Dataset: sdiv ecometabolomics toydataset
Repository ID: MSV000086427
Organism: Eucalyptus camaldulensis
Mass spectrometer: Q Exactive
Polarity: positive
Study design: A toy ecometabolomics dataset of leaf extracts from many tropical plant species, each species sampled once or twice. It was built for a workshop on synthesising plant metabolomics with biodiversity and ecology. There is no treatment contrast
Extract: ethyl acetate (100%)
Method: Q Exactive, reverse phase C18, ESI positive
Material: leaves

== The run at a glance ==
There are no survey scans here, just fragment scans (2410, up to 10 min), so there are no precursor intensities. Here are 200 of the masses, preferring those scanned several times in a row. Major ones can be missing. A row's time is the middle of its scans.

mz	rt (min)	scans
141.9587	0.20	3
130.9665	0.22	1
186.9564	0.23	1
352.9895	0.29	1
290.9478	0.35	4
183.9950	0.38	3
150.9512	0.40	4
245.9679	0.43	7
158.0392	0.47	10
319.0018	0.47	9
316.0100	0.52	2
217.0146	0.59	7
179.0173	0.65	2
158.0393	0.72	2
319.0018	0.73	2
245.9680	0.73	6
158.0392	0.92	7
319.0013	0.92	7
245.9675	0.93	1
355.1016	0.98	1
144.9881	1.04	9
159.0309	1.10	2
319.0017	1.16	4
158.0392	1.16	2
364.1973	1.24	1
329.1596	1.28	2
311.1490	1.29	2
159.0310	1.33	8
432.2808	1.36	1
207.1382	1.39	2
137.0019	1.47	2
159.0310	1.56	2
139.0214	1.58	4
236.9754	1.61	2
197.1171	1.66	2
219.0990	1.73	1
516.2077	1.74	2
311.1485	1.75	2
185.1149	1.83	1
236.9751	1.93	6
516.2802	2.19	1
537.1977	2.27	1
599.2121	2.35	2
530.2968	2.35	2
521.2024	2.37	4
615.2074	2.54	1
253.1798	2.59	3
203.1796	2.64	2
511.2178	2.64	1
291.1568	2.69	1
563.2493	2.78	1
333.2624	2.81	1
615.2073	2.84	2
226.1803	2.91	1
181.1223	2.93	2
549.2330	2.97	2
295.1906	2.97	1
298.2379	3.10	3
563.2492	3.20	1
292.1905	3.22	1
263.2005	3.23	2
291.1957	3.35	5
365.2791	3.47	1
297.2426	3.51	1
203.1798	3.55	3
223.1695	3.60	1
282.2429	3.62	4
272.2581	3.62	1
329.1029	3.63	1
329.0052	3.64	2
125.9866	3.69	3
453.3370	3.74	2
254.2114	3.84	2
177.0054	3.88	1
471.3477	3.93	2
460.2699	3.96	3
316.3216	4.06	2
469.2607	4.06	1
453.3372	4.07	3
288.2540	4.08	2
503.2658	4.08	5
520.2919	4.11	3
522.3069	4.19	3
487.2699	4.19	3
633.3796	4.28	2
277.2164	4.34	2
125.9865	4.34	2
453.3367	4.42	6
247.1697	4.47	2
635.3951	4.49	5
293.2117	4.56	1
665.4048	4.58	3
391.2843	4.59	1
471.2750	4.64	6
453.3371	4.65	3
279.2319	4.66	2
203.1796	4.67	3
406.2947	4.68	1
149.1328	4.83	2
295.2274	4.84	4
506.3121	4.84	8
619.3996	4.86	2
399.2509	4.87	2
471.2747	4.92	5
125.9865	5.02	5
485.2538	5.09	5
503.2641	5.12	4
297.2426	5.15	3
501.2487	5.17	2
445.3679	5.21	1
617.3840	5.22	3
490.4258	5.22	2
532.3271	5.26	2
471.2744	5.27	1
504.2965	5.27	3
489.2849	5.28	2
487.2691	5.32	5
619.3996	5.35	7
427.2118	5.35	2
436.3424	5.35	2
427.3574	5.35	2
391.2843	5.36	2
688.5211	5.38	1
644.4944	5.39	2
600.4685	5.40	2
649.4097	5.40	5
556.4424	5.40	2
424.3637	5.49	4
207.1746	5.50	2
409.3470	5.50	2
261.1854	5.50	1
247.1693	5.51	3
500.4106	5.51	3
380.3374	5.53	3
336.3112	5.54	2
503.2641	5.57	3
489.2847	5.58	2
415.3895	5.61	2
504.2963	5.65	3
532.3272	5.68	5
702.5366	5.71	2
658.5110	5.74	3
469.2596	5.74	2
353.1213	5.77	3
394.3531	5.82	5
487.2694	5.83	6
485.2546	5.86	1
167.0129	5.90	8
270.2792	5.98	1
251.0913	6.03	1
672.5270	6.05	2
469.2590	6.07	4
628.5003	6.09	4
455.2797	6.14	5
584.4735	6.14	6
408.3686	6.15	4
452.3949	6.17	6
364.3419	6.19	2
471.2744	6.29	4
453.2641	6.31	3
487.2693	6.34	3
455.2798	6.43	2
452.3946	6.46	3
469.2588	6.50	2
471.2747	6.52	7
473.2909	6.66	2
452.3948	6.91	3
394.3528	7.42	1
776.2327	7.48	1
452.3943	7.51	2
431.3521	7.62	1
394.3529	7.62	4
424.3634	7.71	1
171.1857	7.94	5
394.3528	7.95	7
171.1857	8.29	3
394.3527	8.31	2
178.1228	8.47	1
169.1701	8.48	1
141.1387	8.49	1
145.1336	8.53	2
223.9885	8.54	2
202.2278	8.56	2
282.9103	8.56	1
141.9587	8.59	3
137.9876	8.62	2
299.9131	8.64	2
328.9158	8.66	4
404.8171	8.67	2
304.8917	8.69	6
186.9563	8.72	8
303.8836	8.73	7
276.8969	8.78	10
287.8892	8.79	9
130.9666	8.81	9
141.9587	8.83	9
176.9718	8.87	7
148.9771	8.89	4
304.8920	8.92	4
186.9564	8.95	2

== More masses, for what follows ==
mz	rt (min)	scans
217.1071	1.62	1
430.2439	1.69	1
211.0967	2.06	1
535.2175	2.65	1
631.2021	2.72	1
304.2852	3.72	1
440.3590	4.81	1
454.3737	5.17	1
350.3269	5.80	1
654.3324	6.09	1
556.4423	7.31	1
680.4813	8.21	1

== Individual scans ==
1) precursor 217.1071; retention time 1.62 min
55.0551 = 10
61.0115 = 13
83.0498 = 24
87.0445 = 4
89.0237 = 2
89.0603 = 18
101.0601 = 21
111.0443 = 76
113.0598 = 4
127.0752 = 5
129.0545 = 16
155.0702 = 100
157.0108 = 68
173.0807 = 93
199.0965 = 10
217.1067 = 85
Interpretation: [M+H]+ of C10H16O5; best candidate, uncertain: Lactone G (AA-DEG), O=C1CCCCC(=O)OCCOCCO1.
Chance of each structure for C10H16O5 [M+H]+:
Lactone G (AA-DEG), O=C1CCCCC(=O)OCCOCCO1 (61%)
9,10-dimethyl-1,4,7-trioxacycloundecane-8,11-dione, CC1C(=O)OCCOCCOC(=O)C1C (3%)
other (36%)
Fragment ions:
m/z 55.0551 C4H7+
m/z 83.0498 C5H7O+
m/z 89.0603 C4H9O2+
m/z 101.0601 C5H9O2+
m/z 111.0443 C6H7O2+
m/z 127.0752 C7H11O2+ (loss of C3H6O3)
m/z 129.0545 C6H9O3+ (loss of C4H8O2)
m/z 155.0702 C8H11O3+ (loss of C2H6O2)
m/z 173.0807 C8H13O4+ (loss of C2H4O)
m/z 199.0965 C10H15O4+ (loss of H2O)
m/z 217.1067 C10H17O5+ (precursor)

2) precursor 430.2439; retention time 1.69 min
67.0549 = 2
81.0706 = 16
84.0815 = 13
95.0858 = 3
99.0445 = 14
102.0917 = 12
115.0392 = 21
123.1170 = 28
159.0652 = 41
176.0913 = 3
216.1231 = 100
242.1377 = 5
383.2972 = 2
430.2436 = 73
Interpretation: [M+H]+ of C21H35NO8, probably COC(=O)CCC(=O)OCCN1C(C)(C)CC(OC(=O)CCC(=O)OC)CC1(C)C. Class: Carboxylic acids and derivatives.
Chance of each structure for C21H35NO8 [M+H]+:
COC(=O)CCC(=O)OCCN1C(C)(C)CC(OC(=O)CCC(=O)OC)CC1(C)C (77%)
other (23%)
Fragment ions:
m/z 81.0706 C6H9+
m/z 84.0815 C5H10N+ tetrahydropyridinium (piperidine type)
m/z 99.0445 C5H7O2+
m/z 102.0917 C5H12NO+
m/z 115.0392 C5H7O3+
m/z 123.1170 C9H15+
m/z 159.0652 C7H11O4+
m/z 216.1231 C10H18NO4+
m/z 430.2436 C21H36NO8+ (precursor)

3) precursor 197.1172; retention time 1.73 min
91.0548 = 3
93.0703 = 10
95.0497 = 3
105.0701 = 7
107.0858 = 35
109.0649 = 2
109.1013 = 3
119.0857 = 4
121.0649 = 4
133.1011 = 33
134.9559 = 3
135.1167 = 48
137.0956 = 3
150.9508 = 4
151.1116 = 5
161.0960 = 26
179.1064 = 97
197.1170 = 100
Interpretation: Neutral formula C11H16O3 ([M+H]+); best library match Loliolide, SMILES CC1(C)CC(O)CC2(C)OC(=O)C=C12. (Organoheterocyclic compounds / Benzofurans).
Fragment ions:
m/z 91.0548 C7H7+
m/z 93.0703 C7H9+
m/z 95.0497 C6H7O+
m/z 105.0701 C8H9+ (loss of C3H8O3)
m/z 107.0858 C8H11+ (loss of C3H6O3)
m/z 109.0649 C7H9O+ (loss of C4H8O2)
m/z 109.1013 C8H13+ (loss of C3H4O3)
m/z 119.0857 C9H11+ (loss of C2H6O3)
m/z 121.0649 C8H9O+ (loss of C3H8O2)
m/z 133.1011 C10H13+ (loss of CH2O2 + H2O)
m/z 135.1167 C10H15+ (loss of CH2O3)
m/z 137.0956 C9H13O+ (loss of C2H4O2)
m/z 151.1116 C10H15O+ (loss of CH2O2)
m/z 161.0960 C11H13O+ (loss of 2 H2O)
m/z 179.1064 C11H15O2+ (loss of H2O)
m/z 197.1170 C11H17O3+ (precursor)

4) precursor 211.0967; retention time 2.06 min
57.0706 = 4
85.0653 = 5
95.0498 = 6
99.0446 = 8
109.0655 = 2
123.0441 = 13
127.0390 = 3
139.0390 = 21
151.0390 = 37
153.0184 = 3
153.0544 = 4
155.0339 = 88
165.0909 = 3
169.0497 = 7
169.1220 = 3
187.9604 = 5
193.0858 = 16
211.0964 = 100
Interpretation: [M+H]+ of C11H14O4. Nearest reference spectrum phlorisovalerophenone, Oc1cc(O)cc(O)c1C(=O)CC(C)C; the fit is partial, so an isomer is as likely. Compound class: Organooxygen compounds.
Fragment ions:
m/z 95.0498 C6H7O+
m/z 109.0655 C7H9O+
m/z 123.0441 C7H7O2+ (loss of C4H8O2)
m/z 127.0390 C6H7O3+ (loss of C5H8O)
m/z 139.0390 C7H7O3+ (loss of C4H8O)
m/z 151.0390 C8H7O3+ (loss of C3H8O)
m/z 153.0184 C7H5O4+ (loss of C4H10)
m/z 153.0544 C8H9O3+ (loss of C3H6O)
m/z 155.0339 C7H7O4+ (loss of C4H8)
m/z 165.0909 C10H13O2+ (loss of CH2O2)
m/z 169.0497 C8H9O4+ (loss of C3H6)
m/z 193.0858 C11H13O3+ (loss of H2O)
m/z 211.0964 C11H15O4+ (precursor)

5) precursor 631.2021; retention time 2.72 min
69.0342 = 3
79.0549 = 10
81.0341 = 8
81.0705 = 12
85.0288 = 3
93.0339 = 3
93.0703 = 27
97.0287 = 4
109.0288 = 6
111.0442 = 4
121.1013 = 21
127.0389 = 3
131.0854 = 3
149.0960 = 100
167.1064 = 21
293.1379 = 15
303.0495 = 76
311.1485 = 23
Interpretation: [M+H]+ of C31H34O14; a weak lead is Cypellogin A, CC(C)(O)C1CC=C(C(=O)OCC2OC(Oc3c(-c4ccc(O)c(O)c4)oc4cc(O)cc(O)c4c3=O)C(O)C(O)C2O)CC1 or something close to it. Class: Flavonoids.
Chance of each structure for C31H34O14 [M+H]+:
Cypellogin A, CC(C)(O)C1CC=C(C(=O)OCC2OC(Oc3c(-c4ccc(O)c(O)c4)oc4cc(O)cc(O)c4c3=O)C(O)C(O)C2O)CC1 (27%)
CC(C)(O)C1CC=C(C(=O)OCC2OC(Oc3ccc(-c4oc5cc(O)cc(O)c5c(=O)c4O)cc3O)C(O)C(O)C2O)CC1 (10%)
other (63%)
Fragment ions:
m/z 79.0549 C6H7+
m/z 81.0341 C5H5O+
m/z 81.0705 C6H9+
m/z 93.0703 C7H9+
m/z 97.0287 C5H5O2+
m/z 109.0288 C6H5O2+
m/z 121.1013 C9H13+
m/z 149.0960 C10H13O+
m/z 167.1064 C10H15O2+
m/z 293.1379 C16H21O5+
m/z 303.0495 C15H11O7+
m/z 311.1485 C16H23O6+

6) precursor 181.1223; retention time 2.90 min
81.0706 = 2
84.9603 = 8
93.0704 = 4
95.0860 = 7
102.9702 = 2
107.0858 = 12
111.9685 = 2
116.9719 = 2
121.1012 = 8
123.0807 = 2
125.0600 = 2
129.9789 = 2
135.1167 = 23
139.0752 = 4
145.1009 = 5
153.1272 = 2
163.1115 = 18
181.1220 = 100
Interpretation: [M+H]+ of C11H16O2, probably Dihydroactinidiolide, CC1(C)CCCC2(C)OC(=O)C=C12. Class: Benzofurans.
Chance of each structure for C11H16O2 [M+H]+:
Dihydroactinidiolide, CC1(C)CCCC2(C)OC(=O)C=C12 (83%)
other (17%)
Fragment ions:
m/z 81.0706 C6H9+
m/z 93.0704 C7H9+ (loss of C4H8O2)
m/z 95.0860 C7H11+ (loss of C4H6O2)
m/z 107.0858 C8H11+ (loss of C3H6O2)
m/z 121.1012 C9H13+ (loss of C2H4O2)
m/z 123.0807 C8H11O+ (loss of C3H6O)
m/z 125.0600 C7H9O2+ (loss of C4H8)
m/z 135.1167 C10H15+ (loss of CH2O2)
m/z 139.0752 C8H11O2+ (loss of C3H6)
m/z 145.1009 C11H13+ (loss of 2 H2O)
m/z 153.1272 C10H17O+ (loss of CO)
m/z 163.1115 C11H15O+ (loss of H2O)
m/z 181.1220 C11H17O2+ (precursor)

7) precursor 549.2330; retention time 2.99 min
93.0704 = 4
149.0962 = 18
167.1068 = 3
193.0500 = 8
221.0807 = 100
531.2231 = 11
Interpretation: [M+H]+ of C28H36O11; a weak lead is CC(C)c1cc(=O)c2c(O)cc(OC3OC(COC(=O)C4=CCC(C(C)(C)O)CC4)C(O)C(O)C3O)cc2o1 or something close to it. Class: Saccharolipids.
Fragment ions:
m/z 149.0962 C10H13O+
m/z 193.0500 C10H9O4+
m/z 221.0807 C12H13O4+
m/z 531.2231 C28H35O10+ (loss of H2O)

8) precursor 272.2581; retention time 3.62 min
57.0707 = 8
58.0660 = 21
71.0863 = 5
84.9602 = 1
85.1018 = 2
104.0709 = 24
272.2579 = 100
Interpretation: Likely 2-(Dodecyldimethylammonio)acetate, CCCCCCCCCCCC[N+](C)(C)CC(=O)[O-] or a close isomer (C16H33NO2, [M+H]+). Class: Carboxylic acids and derivatives.
Fragment ions:
m/z 57.0707 C4H9+
m/z 58.0660 C3H8N+
m/z 71.0863 C5H11+
m/z 85.1018 C6H13+
m/z 104.0709 C4H10NO2+
m/z 272.2579 C16H34NO2+ (precursor)

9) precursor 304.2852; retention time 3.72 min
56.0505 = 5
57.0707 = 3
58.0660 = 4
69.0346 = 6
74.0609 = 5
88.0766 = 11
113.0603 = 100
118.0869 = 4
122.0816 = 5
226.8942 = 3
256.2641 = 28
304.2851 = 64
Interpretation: [M+H]+ of C17H37NO3; a weak lead is N,N-bis(2-hydroxyethyl)tridecan-1-amine oxide, CCCCCCCCCCCCC[N+]([O-])(CCO)CCO or something close to it. Class: Organonitrogen compounds.
Fragment ions:
m/z 56.0505 C3H6N+
m/z 58.0660 C3H8N+
m/z 69.0346 C4H5O+
m/z 74.0609 C3H8NO+
m/z 88.0766 C4H10NO+
m/z 113.0603 C6H9O2+
m/z 118.0869 C5H12NO2+
m/z 122.0816 C4H12NO3+
m/z 256.2641 C16H34NO+ (loss of CH4O2)
m/z 304.2851 C17H38NO3+ (precursor)

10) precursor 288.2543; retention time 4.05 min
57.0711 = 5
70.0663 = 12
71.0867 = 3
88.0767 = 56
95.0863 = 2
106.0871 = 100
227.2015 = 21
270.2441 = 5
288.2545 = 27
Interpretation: C16H33NO3, seen as [M+H]+. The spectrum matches Lauryl diethanolamide, CCCCCCCCCCCC(=O)N(CCO)CCO (MSI level 2). The spectrum does not place double bonds or branches. Belongs to Lipids and lipid-like molecules / Fatty Acyls.
Fragment ions:
m/z 70.0663 C4H8N+
m/z 88.0767 C4H10NO+
m/z 95.0863 C7H11+
m/z 106.0871 C4H12NO2+
m/z 227.2015 C14H27O2+ (loss of C2H7NO)
m/z 270.2441 C16H32NO2+ (loss of H2O)
m/z 288.2545 C16H34NO3+ (precursor)

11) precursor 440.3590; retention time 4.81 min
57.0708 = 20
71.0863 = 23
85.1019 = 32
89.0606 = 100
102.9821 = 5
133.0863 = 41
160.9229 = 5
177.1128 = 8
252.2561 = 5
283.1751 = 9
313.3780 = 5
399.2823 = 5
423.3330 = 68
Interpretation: [M+NH4]+ of C22H46O7; a weak lead is CCCCCCCCCCOCCOCCOCCOCCOCCOCCO or something close to it. Class: Organooxygen compounds.
Fragment ions:
m/z 57.0708 C4H9+
m/z 71.0863 C5H11+
m/z 85.1019 C6H13+
m/z 89.0606 C4H9O2+
m/z 133.0863 C6H13O3+
m/z 177.1128 C8H17O4+
m/z 283.1751 C12H27O7+
m/z 423.3330 C22H47O7+ (loss of NH3)

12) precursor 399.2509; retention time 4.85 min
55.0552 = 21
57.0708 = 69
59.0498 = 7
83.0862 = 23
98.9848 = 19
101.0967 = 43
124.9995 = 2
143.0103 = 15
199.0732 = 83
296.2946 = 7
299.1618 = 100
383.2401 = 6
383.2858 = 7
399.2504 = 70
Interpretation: C18H39O7P, seen as [M+H]+. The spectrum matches Tri(butoxyethyl)phosphate, CCCCOCCOP(=O)(OCCOCCCC)OCCOCCCC (MSI level 2). (Organic acids and derivatives / Organic phosphoric acids and derivatives).
Fragment ions:
m/z 55.0552 C4H7+
m/z 57.0708 C4H9+
m/z 59.0498 C3H7O+
m/z 83.0862 C6H11+
m/z 98.9848 H4O4P+
m/z 101.0967 C6H13O+
m/z 124.9995 C2H6O4P+
m/z 143.0103 C2H8O5P+
m/z 199.0732 C6H16O5P+
m/z 299.1618 C12H28O6P+
m/z 399.2504 C18H40O7P+ (precursor)

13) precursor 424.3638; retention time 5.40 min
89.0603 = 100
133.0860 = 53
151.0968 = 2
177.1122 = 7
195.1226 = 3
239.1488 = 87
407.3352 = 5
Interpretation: Likely Laureth-5, CCCCCCCCCCCCOCCOCCOCCOCCOCCO or a close isomer (C22H46O6, [M+NH4]+). Class: Organooxygen compounds.
Chance of each structure for C22H46O6 [M+NH4]+:
Laureth-5, CCCCCCCCCCCCOCCOCCOCCOCCOCCO (24%)
CCCCCCCCCCC(C)OCCOCCOCCOCCOCCO (17%)
CCCCCCCCCC(CC)OCCOCCOCCOCCOCCO (9%)
CCCCCCCC(CCCC)OCCOCCOCCOCCOCCO (4%)
other (46%)
Fragment ions:
m/z 239.1488 C10H23O6+

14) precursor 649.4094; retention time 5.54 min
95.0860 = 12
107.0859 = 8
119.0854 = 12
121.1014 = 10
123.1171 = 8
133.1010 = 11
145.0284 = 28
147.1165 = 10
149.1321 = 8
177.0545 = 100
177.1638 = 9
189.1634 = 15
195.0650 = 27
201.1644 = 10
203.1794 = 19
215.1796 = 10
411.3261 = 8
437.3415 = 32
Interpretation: [M+H]+ of C40H56O7; a weak lead is Eucalyptolic acid, COc1cc(C=CC(=O)OC2C(O)CC3(C)C(CCC4(C)C3CC=C3C5CC(C)(C)CCC5(C(=O)O)CCC34C)C2(C)C)ccc1O or something close to it. Class: Prenol lipids.
Fragment ions:
m/z 95.0860 C7H11+
m/z 107.0859 C8H11+
m/z 119.0854 C9H11+
m/z 121.1014 C9H13+
m/z 123.1171 C9H15+
m/z 133.1010 C10H13+
m/z 145.0284 C9H5O2+
m/z 147.1165 C11H15+
m/z 149.1321 C11H17+
m/z 177.0545 C10H9O3+
m/z 177.1638 C13H21+
m/z 189.1634 C14H21+
m/z 195.0650 C10H11O4+
m/z 201.1644 C15H21+
m/z 203.1794 C15H23+
m/z 215.1796 C16H23+
m/z 411.3261 C28H43O2+
m/z 437.3415 C30H45O2+

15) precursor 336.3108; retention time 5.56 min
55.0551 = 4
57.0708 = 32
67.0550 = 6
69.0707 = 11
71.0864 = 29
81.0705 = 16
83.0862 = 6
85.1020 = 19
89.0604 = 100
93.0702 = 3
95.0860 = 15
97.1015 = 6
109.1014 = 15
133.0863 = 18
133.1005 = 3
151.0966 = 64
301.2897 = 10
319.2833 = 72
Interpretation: Likely Triethylene Glycol Monododecyl Ether, CCCCCCCCCCCCOCCOCCOCCO or a close isomer (C18H38O4, [M+NH4]+). Class: Organooxygen compounds.
Fragment ions:
m/z 55.0551 C4H7+
m/z 57.0708 C4H9+
m/z 67.0550 C5H7+
m/z 69.0707 C5H9+
m/z 71.0864 C5H11+
m/z 81.0705 C6H9+
m/z 83.0862 C6H11+
m/z 85.1020 C6H13+
m/z 95.0860 C7H11+
m/z 97.1015 C7H13+
m/z 109.1014 C8H13+
m/z 151.0966 C6H15O4+

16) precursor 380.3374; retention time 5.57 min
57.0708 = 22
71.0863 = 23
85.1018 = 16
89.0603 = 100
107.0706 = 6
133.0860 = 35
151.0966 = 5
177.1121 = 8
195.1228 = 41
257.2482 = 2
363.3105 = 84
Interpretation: Likely 3,6,9,12-Tetraoxatetracosan-1-ol, CCCCCCCCCCCCOCCOCCOCCOCCO or a close isomer (C20H42O5, [M+NH4]+). Class: Organooxygen compounds.
Fragment ions:
m/z 57.0708 C4H9+
m/z 71.0863 C5H11+
m/z 85.1018 C6H13+
m/z 107.0706 C4H11O3+
m/z 151.0966 C6H15O4+
m/z 195.1228 C8H19O5+
m/z 363.3105 C20H43O5+ (loss of NH3)

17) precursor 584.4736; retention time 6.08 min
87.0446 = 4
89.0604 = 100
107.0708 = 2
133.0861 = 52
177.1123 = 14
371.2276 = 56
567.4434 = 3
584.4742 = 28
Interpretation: [M+NH4]+ of C30H62O9; a weak lead is CCCCCCCCCCCCCCOCCOCCOCCOCCOCCOCCOCCOCCO or something close to it. Class: Organooxygen compounds.
Fragment ions:
m/z 89.0604 C4H9O2+
m/z 133.0861 C6H13O3+
m/z 177.1123 C8H17O4+
m/z 371.2276 C16H35O9+
m/z 584.4742 C30H66NO9+ (precursor)

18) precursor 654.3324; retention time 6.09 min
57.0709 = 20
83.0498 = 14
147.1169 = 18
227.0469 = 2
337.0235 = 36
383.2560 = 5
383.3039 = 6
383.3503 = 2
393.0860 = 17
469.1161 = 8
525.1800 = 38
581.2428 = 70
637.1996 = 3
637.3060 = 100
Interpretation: [M+NH4]+ of C33H50O8P2; best candidate, uncertain: CC(C)(C)c1ccc(OP2(=O)OCC3(CO2)COP(=O)(Oc2ccc(C(C)(C)C)cc2C(C)(C)C)OC3)c(C(C)(C)C)c1. Class: Organic phosphoric acids and derivatives.
Chance of each structure for C33H50O8P2 [M+NH4]+:
CC(C)(C)c1ccc(OP2(=O)OCC3(CO2)COP(=O)(Oc2ccc(C(C)(C)C)cc2C(C)(C)C)OC3)c(C(C)(C)C)c1 (65%)
other (35%)
Fragment ions:
m/z 57.0709 C4H9+
m/z 83.0498 C5H7O+
m/z 147.1169 C11H15+
m/z 337.0235 C11H15O8P2+
m/z 393.0860 C15H23O8P2+
m/z 525.1800 C25H35O8P2+
m/z 581.2428 C29H43O8P2+ (loss of C4H11N)
m/z 637.3060 C33H51O8P2+ (loss of NH3)

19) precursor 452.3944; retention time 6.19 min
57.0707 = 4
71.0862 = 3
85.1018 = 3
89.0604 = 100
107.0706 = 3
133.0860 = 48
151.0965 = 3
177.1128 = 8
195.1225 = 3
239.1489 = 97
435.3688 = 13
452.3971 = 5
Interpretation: Likely CCCCCCCCCCCCCCOCCOCCOCCOCCOCCO or a close isomer (C24H50O6, [M+NH4]+). Class: Organooxygen compounds.
Fragment ions:
m/z 239.1489 C10H23O6+
m/z 435.3688 C24H51O6+ (loss of NH3)
m/z 452.3971 C24H54NO6+ (precursor)

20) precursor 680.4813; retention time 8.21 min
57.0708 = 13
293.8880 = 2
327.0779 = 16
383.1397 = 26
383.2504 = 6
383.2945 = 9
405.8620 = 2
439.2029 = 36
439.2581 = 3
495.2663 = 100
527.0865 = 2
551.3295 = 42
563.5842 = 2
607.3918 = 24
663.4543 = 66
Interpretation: [M+NH4]+ of C42H63O4P, probably Tris(2,4-di-tert-butylphenyl)phosphate, CC(C)(C)c1ccc(OP(=O)(Oc2ccc(C(C)(C)C)cc2C(C)(C)C)Oc2ccc(C(C)(C)C)cc2C(C)(C)C)c(C(C)(C)C)c1. Class: Organic phosphoric acids and derivatives.
Chance of each structure for C42H63O4P [M+NH4]+:
Tris(2,4-di-tert-butylphenyl)phosphate, CC(C)(C)c1ccc(OP(=O)(Oc2ccc(C(C)(C)C)cc2C(C)(C)C)Oc2ccc(C(C)(C)C)cc2C(C)(C)C)c(C(C)(C)C)c1 (83%)
other (17%)
Fragment ions:
m/z 57.0708 C4H9+
m/z 327.0779 C18H16O4P+
m/z 383.1397 C22H24O4P+
m/z 439.2029 C26H32O4P+
m/z 495.2663 C30H40O4P+
m/z 551.3295 C34H48O4P+
m/z 607.3918 C38H56O4P+ (loss of C4H11N)
m/z 663.4543 C42H64O4P+ (loss of NH3)

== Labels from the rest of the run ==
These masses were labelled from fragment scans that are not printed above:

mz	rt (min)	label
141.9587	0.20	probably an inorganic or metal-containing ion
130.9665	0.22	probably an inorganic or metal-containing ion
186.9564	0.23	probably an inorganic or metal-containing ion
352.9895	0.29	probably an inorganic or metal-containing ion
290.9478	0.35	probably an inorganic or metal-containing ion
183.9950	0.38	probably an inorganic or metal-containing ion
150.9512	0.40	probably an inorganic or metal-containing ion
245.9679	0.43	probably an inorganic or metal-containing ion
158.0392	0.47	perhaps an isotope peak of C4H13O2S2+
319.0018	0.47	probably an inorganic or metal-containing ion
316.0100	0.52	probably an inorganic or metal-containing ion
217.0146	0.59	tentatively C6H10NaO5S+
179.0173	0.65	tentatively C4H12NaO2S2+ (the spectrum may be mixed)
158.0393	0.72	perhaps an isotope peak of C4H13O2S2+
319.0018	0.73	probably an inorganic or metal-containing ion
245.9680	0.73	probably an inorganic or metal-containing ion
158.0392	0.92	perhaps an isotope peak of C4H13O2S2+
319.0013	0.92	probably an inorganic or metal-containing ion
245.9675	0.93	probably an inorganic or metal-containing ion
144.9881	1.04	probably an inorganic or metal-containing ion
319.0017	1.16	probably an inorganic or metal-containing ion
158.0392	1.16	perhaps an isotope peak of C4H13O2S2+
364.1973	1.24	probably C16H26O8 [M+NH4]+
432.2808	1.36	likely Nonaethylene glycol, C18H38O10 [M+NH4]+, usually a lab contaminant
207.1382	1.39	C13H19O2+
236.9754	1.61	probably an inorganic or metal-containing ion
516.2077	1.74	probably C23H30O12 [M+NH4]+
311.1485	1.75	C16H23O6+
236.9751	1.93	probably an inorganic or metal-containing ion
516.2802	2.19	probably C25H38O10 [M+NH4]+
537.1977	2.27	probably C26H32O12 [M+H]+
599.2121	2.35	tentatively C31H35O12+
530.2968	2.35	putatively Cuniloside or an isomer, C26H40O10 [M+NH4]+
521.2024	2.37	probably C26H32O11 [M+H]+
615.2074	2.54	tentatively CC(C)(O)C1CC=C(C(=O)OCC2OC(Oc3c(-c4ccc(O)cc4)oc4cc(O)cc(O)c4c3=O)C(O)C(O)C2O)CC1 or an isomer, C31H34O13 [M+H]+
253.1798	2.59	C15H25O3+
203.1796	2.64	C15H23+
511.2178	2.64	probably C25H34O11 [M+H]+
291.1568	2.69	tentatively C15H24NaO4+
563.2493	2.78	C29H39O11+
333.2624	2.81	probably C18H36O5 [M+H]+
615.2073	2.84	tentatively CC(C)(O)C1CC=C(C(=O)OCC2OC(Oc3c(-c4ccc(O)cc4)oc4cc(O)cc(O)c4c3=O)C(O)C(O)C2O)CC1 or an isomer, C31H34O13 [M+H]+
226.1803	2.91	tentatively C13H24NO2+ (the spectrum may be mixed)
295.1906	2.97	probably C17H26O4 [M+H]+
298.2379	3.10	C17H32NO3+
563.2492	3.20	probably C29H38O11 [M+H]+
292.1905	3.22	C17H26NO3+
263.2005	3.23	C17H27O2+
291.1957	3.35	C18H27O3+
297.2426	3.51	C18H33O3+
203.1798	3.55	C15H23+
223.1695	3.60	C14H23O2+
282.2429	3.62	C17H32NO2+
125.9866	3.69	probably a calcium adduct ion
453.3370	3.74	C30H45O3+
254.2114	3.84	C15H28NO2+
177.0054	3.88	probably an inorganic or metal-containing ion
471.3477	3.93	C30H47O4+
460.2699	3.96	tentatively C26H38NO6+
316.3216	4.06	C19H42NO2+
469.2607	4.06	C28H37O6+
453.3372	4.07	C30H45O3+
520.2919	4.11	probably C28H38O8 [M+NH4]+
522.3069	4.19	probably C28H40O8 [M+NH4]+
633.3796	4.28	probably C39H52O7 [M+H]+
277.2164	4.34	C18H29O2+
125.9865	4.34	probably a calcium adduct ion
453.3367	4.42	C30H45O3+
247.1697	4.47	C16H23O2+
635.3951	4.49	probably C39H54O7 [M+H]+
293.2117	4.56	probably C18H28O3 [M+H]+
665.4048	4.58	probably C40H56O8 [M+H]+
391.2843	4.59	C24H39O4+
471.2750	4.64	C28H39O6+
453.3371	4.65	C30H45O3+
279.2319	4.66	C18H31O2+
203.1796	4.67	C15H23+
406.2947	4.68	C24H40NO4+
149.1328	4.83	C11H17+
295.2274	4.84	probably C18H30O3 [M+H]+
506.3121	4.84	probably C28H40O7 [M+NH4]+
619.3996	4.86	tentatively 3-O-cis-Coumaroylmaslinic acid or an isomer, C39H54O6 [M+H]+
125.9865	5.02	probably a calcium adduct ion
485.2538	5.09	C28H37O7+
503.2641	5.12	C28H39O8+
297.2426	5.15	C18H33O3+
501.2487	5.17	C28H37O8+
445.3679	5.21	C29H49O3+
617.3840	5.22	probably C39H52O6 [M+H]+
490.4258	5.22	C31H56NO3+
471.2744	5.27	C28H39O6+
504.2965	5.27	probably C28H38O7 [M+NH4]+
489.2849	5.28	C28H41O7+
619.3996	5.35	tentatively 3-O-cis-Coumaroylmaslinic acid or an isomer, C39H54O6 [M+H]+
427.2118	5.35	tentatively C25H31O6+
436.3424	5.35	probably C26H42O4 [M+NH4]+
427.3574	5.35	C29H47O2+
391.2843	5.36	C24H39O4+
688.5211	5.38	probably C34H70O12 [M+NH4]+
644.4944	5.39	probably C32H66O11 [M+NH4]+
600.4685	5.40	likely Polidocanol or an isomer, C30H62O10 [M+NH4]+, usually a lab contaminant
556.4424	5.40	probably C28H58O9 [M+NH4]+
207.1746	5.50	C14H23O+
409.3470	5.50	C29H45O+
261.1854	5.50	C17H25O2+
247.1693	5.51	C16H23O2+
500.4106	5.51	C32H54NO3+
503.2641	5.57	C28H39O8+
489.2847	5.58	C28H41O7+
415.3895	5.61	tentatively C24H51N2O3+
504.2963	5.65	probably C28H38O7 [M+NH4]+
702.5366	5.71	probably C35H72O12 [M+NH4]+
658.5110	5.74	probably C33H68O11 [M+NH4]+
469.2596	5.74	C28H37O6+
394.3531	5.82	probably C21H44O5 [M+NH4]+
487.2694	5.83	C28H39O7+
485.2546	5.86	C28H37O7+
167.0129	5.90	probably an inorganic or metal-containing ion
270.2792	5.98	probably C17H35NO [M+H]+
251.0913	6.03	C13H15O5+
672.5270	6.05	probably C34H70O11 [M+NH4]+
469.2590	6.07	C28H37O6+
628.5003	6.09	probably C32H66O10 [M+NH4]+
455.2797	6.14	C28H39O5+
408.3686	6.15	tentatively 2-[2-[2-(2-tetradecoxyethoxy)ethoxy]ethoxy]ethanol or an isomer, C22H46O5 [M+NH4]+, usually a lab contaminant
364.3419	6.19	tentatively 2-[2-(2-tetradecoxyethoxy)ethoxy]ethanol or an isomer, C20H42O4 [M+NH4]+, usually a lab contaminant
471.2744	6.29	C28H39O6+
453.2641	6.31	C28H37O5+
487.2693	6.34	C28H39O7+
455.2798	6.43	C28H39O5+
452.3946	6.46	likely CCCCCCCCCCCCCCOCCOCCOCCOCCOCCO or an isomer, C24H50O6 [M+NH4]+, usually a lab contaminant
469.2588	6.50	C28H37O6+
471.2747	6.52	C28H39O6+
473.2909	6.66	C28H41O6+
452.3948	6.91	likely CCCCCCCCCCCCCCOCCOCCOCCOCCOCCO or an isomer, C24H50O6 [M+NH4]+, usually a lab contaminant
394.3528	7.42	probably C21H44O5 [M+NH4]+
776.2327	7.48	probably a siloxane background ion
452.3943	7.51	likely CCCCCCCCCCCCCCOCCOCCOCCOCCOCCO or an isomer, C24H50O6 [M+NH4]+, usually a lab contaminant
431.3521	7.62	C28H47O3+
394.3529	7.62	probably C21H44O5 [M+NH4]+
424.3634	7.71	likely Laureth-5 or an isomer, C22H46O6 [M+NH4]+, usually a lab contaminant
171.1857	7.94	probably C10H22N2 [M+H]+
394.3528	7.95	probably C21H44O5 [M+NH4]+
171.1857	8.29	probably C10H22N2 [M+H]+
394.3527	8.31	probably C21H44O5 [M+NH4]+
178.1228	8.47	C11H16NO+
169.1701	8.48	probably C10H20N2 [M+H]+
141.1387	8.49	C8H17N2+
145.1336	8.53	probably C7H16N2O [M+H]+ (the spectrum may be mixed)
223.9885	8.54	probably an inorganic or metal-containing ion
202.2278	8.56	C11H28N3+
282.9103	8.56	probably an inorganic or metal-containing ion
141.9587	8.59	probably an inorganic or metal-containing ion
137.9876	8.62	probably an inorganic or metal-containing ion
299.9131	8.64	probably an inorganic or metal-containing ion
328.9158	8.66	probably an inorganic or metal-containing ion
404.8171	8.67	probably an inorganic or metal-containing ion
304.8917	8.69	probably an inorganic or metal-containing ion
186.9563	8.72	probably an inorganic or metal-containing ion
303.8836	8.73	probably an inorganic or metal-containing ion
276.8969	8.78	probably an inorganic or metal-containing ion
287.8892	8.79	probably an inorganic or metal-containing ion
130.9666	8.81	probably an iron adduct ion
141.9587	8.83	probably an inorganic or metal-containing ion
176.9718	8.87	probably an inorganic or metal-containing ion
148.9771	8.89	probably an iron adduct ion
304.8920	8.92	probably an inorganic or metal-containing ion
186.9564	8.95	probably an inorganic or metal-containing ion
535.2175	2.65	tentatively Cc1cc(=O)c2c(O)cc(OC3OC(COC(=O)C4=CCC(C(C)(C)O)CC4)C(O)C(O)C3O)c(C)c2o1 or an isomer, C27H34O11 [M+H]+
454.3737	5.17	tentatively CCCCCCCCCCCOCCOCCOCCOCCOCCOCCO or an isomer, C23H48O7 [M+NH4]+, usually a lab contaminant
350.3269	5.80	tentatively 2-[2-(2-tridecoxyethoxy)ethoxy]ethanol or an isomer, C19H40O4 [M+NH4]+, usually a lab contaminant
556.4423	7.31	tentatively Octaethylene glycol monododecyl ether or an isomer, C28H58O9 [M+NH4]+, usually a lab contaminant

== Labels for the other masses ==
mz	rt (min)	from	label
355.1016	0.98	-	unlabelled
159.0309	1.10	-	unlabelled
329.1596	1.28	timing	probably [M+H-H2O]+ of the molecule that gives 364.1973 (C16H26O8)
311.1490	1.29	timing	probably [M+H-2H2O]+ of the molecule that gives 364.1973 (C16H26O8)
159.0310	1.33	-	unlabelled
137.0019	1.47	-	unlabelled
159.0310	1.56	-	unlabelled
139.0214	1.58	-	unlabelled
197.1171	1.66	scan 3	putatively Loliolide, C11H16O3 [M+H]+
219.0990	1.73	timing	probably [M+Na]+ of the molecule that gives 197.1171 (putatively Loliolide)
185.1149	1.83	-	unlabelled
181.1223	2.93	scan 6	likely Dihydroactinidiolide, C11H16O2 [M+H]+
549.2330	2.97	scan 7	tentatively CC(C)c1cc(=O)c2c(O)cc(OC3OC(COC(=O)C4=CCC(C(C)(C)O)CC4)C(O)C(O)C3O)cc2o1 or an isomer, C28H36O11 [M+H]+
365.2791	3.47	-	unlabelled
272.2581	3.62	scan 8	likely 2-(Dodecyldimethylammonio)acetate or an isomer, C16H33NO2 [M+H]+, usually a lab contaminant
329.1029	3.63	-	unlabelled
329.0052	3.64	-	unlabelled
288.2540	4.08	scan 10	putatively Lauryl diethanolamide or an isomer, C16H33NO3 [M+H]+, usually a lab contaminant
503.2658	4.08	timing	probably [M+H]+ of the molecule that gives 520.2919 (C28H38O8)
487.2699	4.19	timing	probably [M+H-H2O]+ of the molecule that gives 522.3069 (C28H40O8)
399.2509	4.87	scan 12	putatively Tri(butoxyethyl)phosphate, C18H39O7P [M+H]+, usually a lab contaminant
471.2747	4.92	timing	probably [M+H-H2O]+ of the molecule that gives 506.3121 (C28H40O7)
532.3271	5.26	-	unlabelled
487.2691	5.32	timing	probably [M+H]+ of the molecule that gives 504.2965 (C28H38O7)
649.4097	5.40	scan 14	tentatively Eucalyptolic acid or an isomer, C40H56O7 [M+H]+
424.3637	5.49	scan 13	likely Laureth-5 or an isomer, C22H46O6 [M+NH4]+, usually a lab contaminant
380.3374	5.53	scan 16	likely 3,6,9,12-Tetraoxatetracosan-1-ol or an isomer, C20H42O5 [M+NH4]+, usually a lab contaminant
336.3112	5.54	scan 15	likely Triethylene Glycol Monododecyl Ether or an isomer, C18H38O4 [M+NH4]+, usually a lab contaminant
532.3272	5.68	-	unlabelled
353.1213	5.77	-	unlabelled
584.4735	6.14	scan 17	tentatively CCCCCCCCCCCCCCOCCOCCOCCOCCOCCOCCOCCOCCO or an isomer, C30H62O9 [M+NH4]+, usually a lab contaminant
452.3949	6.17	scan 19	likely CCCCCCCCCCCCCCOCCOCCOCCOCCOCCO or an isomer, C24H50O6 [M+NH4]+, usually a lab contaminant
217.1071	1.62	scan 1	tentatively Lactone G (AA-DEG), C10H16O5 [M+H]+, usually a lab contaminant
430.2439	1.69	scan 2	likely COC(=O)CCC(=O)OCCN1C(C)(C)CC(OC(=O)CCC(=O)OC)CC1(C)C, C21H35NO8 [M+H]+, usually a lab contaminant
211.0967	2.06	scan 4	tentatively phlorisovalerophenone or an isomer, C11H14O4 [M+H]+
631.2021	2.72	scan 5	tentatively Cypellogin A or an isomer, C31H34O14 [M+H]+
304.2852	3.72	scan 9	tentatively N,N-bis(2-hydroxyethyl)tridecan-1-amine oxide or an isomer, C17H37NO3 [M+H]+, usually a lab contaminant
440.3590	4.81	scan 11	tentatively CCCCCCCCCCOCCOCCOCCOCCOCCOCCO or an isomer, C22H46O7 [M+NH4]+, usually a lab contaminant
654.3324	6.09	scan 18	tentatively CC(C)(C)c1ccc(OP2(=O)OCC3(CO2)COP(=O)(Oc2ccc(C(C)(C)C)cc2C(C)(C)C)OC3)c(C(C)(C)C)c1, C33H50O8P2 [M+NH4]+, usually a lab contaminant
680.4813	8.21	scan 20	likely Tris(2,4-di-tert-butylphenyl)phosphate, C42H63O4P [M+NH4]+, usually a lab contaminant

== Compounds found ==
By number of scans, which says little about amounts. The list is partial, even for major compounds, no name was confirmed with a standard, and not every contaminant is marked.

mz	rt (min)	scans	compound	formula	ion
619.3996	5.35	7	tentatively 3-O-cis-Coumaroylmaslinic acid or an isomer	C39H54O6	[M+H]+
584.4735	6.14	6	tentatively CCCCCCCCCCCCCCOCCOCCOCCOCCOCCOCCOCCOCCO or an isomer, usually a lab contaminant	C30H62O9	[M+NH4]+
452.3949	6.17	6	likely CCCCCCCCCCCCCCOCCOCCOCCOCCOCCO or an isomer, usually a lab contaminant	C24H50O6	[M+NH4]+
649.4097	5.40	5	tentatively Eucalyptolic acid or an isomer	C40H56O7	[M+H]+
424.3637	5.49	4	likely Laureth-5 or an isomer, usually a lab contaminant	C22H46O6	[M+NH4]+
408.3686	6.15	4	tentatively 2-[2-[2-(2-tetradecoxyethoxy)ethoxy]ethoxy]ethanol or an isomer, usually a lab contaminant	C22H46O5	[M+NH4]+
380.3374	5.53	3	likely 3,6,9,12-Tetraoxatetracosan-1-ol or an isomer, usually a lab contaminant	C20H42O5	[M+NH4]+
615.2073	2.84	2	tentatively CC(C)(O)C1CC=C(C(=O)OCC2OC(Oc3c(-c4ccc(O)cc4)oc4cc(O)cc(O)c4c3=O)C(O)C(O)C2O)CC1 or an isomer	C31H34O13	[M+H]+
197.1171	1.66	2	putatively Loliolide	C11H16O3	[M+H]+
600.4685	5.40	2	likely Polidocanol or an isomer, usually a lab contaminant	C30H62O10	[M+NH4]+
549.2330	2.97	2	tentatively CC(C)c1cc(=O)c2c(O)cc(OC3OC(COC(=O)C4=CCC(C(C)(C)O)CC4)C(O)C(O)C3O)cc2o1 or an isomer	C28H36O11	[M+H]+
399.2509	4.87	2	putatively Tri(butoxyethyl)phosphate, usually a lab contaminant	C18H39O7P	[M+H]+
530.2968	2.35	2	putatively Cuniloside or an isomer	C26H40O10	[M+NH4]+
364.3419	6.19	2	tentatively 2-[2-(2-tetradecoxyethoxy)ethoxy]ethanol or an isomer, usually a lab contaminant	C20H42O4	[M+NH4]+
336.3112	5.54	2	likely Triethylene Glycol Monododecyl Ether or an isomer, usually a lab contaminant	C18H38O4	[M+NH4]+
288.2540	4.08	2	putatively Lauryl diethanolamide or an isomer, usually a lab contaminant	C16H33NO3	[M+H]+
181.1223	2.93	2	likely Dihydroactinidiolide	C11H16O2	[M+H]+
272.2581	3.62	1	likely 2-(Dodecyldimethylammonio)acetate or an isomer, usually a lab contaminant	C16H33NO2	[M+H]+
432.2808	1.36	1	likely Nonaethylene glycol, usually a lab contaminant	C18H38O10	[M+NH4]+
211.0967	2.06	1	tentatively phlorisovalerophenone or an isomer	C11H14O4	[M+H]+
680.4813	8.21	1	likely Tris(2,4-di-tert-butylphenyl)phosphate, usually a lab contaminant	C42H63O4P	[M+NH4]+
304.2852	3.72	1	tentatively N,N-bis(2-hydroxyethyl)tridecan-1-amine oxide or an isomer, usually a lab contaminant	C17H37NO3	[M+H]+
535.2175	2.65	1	tentatively Cc1cc(=O)c2c(O)cc(OC3OC(COC(=O)C4=CCC(C(C)(C)O)CC4)C(O)C(O)C3O)c(C)c2o1 or an isomer	C27H34O11	[M+H]+
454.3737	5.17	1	tentatively CCCCCCCCCCCOCCOCCOCCOCCOCCOCCO or an isomer, usually a lab contaminant	C23H48O7	[M+NH4]+
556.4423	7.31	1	tentatively Octaethylene glycol monododecyl ether or an isomer, usually a lab contaminant	C28H58O9	[M+NH4]+
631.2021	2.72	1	tentatively Cypellogin A or an isomer	C31H34O14	[M+H]+
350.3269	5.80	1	tentatively 2-[2-(2-tridecoxyethoxy)ethoxy]ethanol or an isomer, usually a lab contaminant	C19H40O4	[M+NH4]+
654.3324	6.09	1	tentatively CC(C)(C)c1ccc(OP2(=O)OCC3(CO2)COP(=O)(Oc2ccc(C(C)(C)C)cc2C(C)(C)C)OC3)c(C(C)(C)C)c1, usually a lab contaminant	C33H50O8P2	[M+NH4]+
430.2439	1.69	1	likely COC(=O)CCC(=O)OCCN1C(C)(C)CC(OC(=O)CCC(=O)OC)CC1(C)C, usually a lab contaminant	C21H35NO8	[M+H]+
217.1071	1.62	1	tentatively Lactone G (AA-DEG), usually a lab contaminant	C10H16O5	[M+H]+
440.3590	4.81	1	tentatively CCCCCCCCCCOCCOCCOCCOCCOCCOCCO or an isomer, usually a lab contaminant	C22H46O7	[M+NH4]+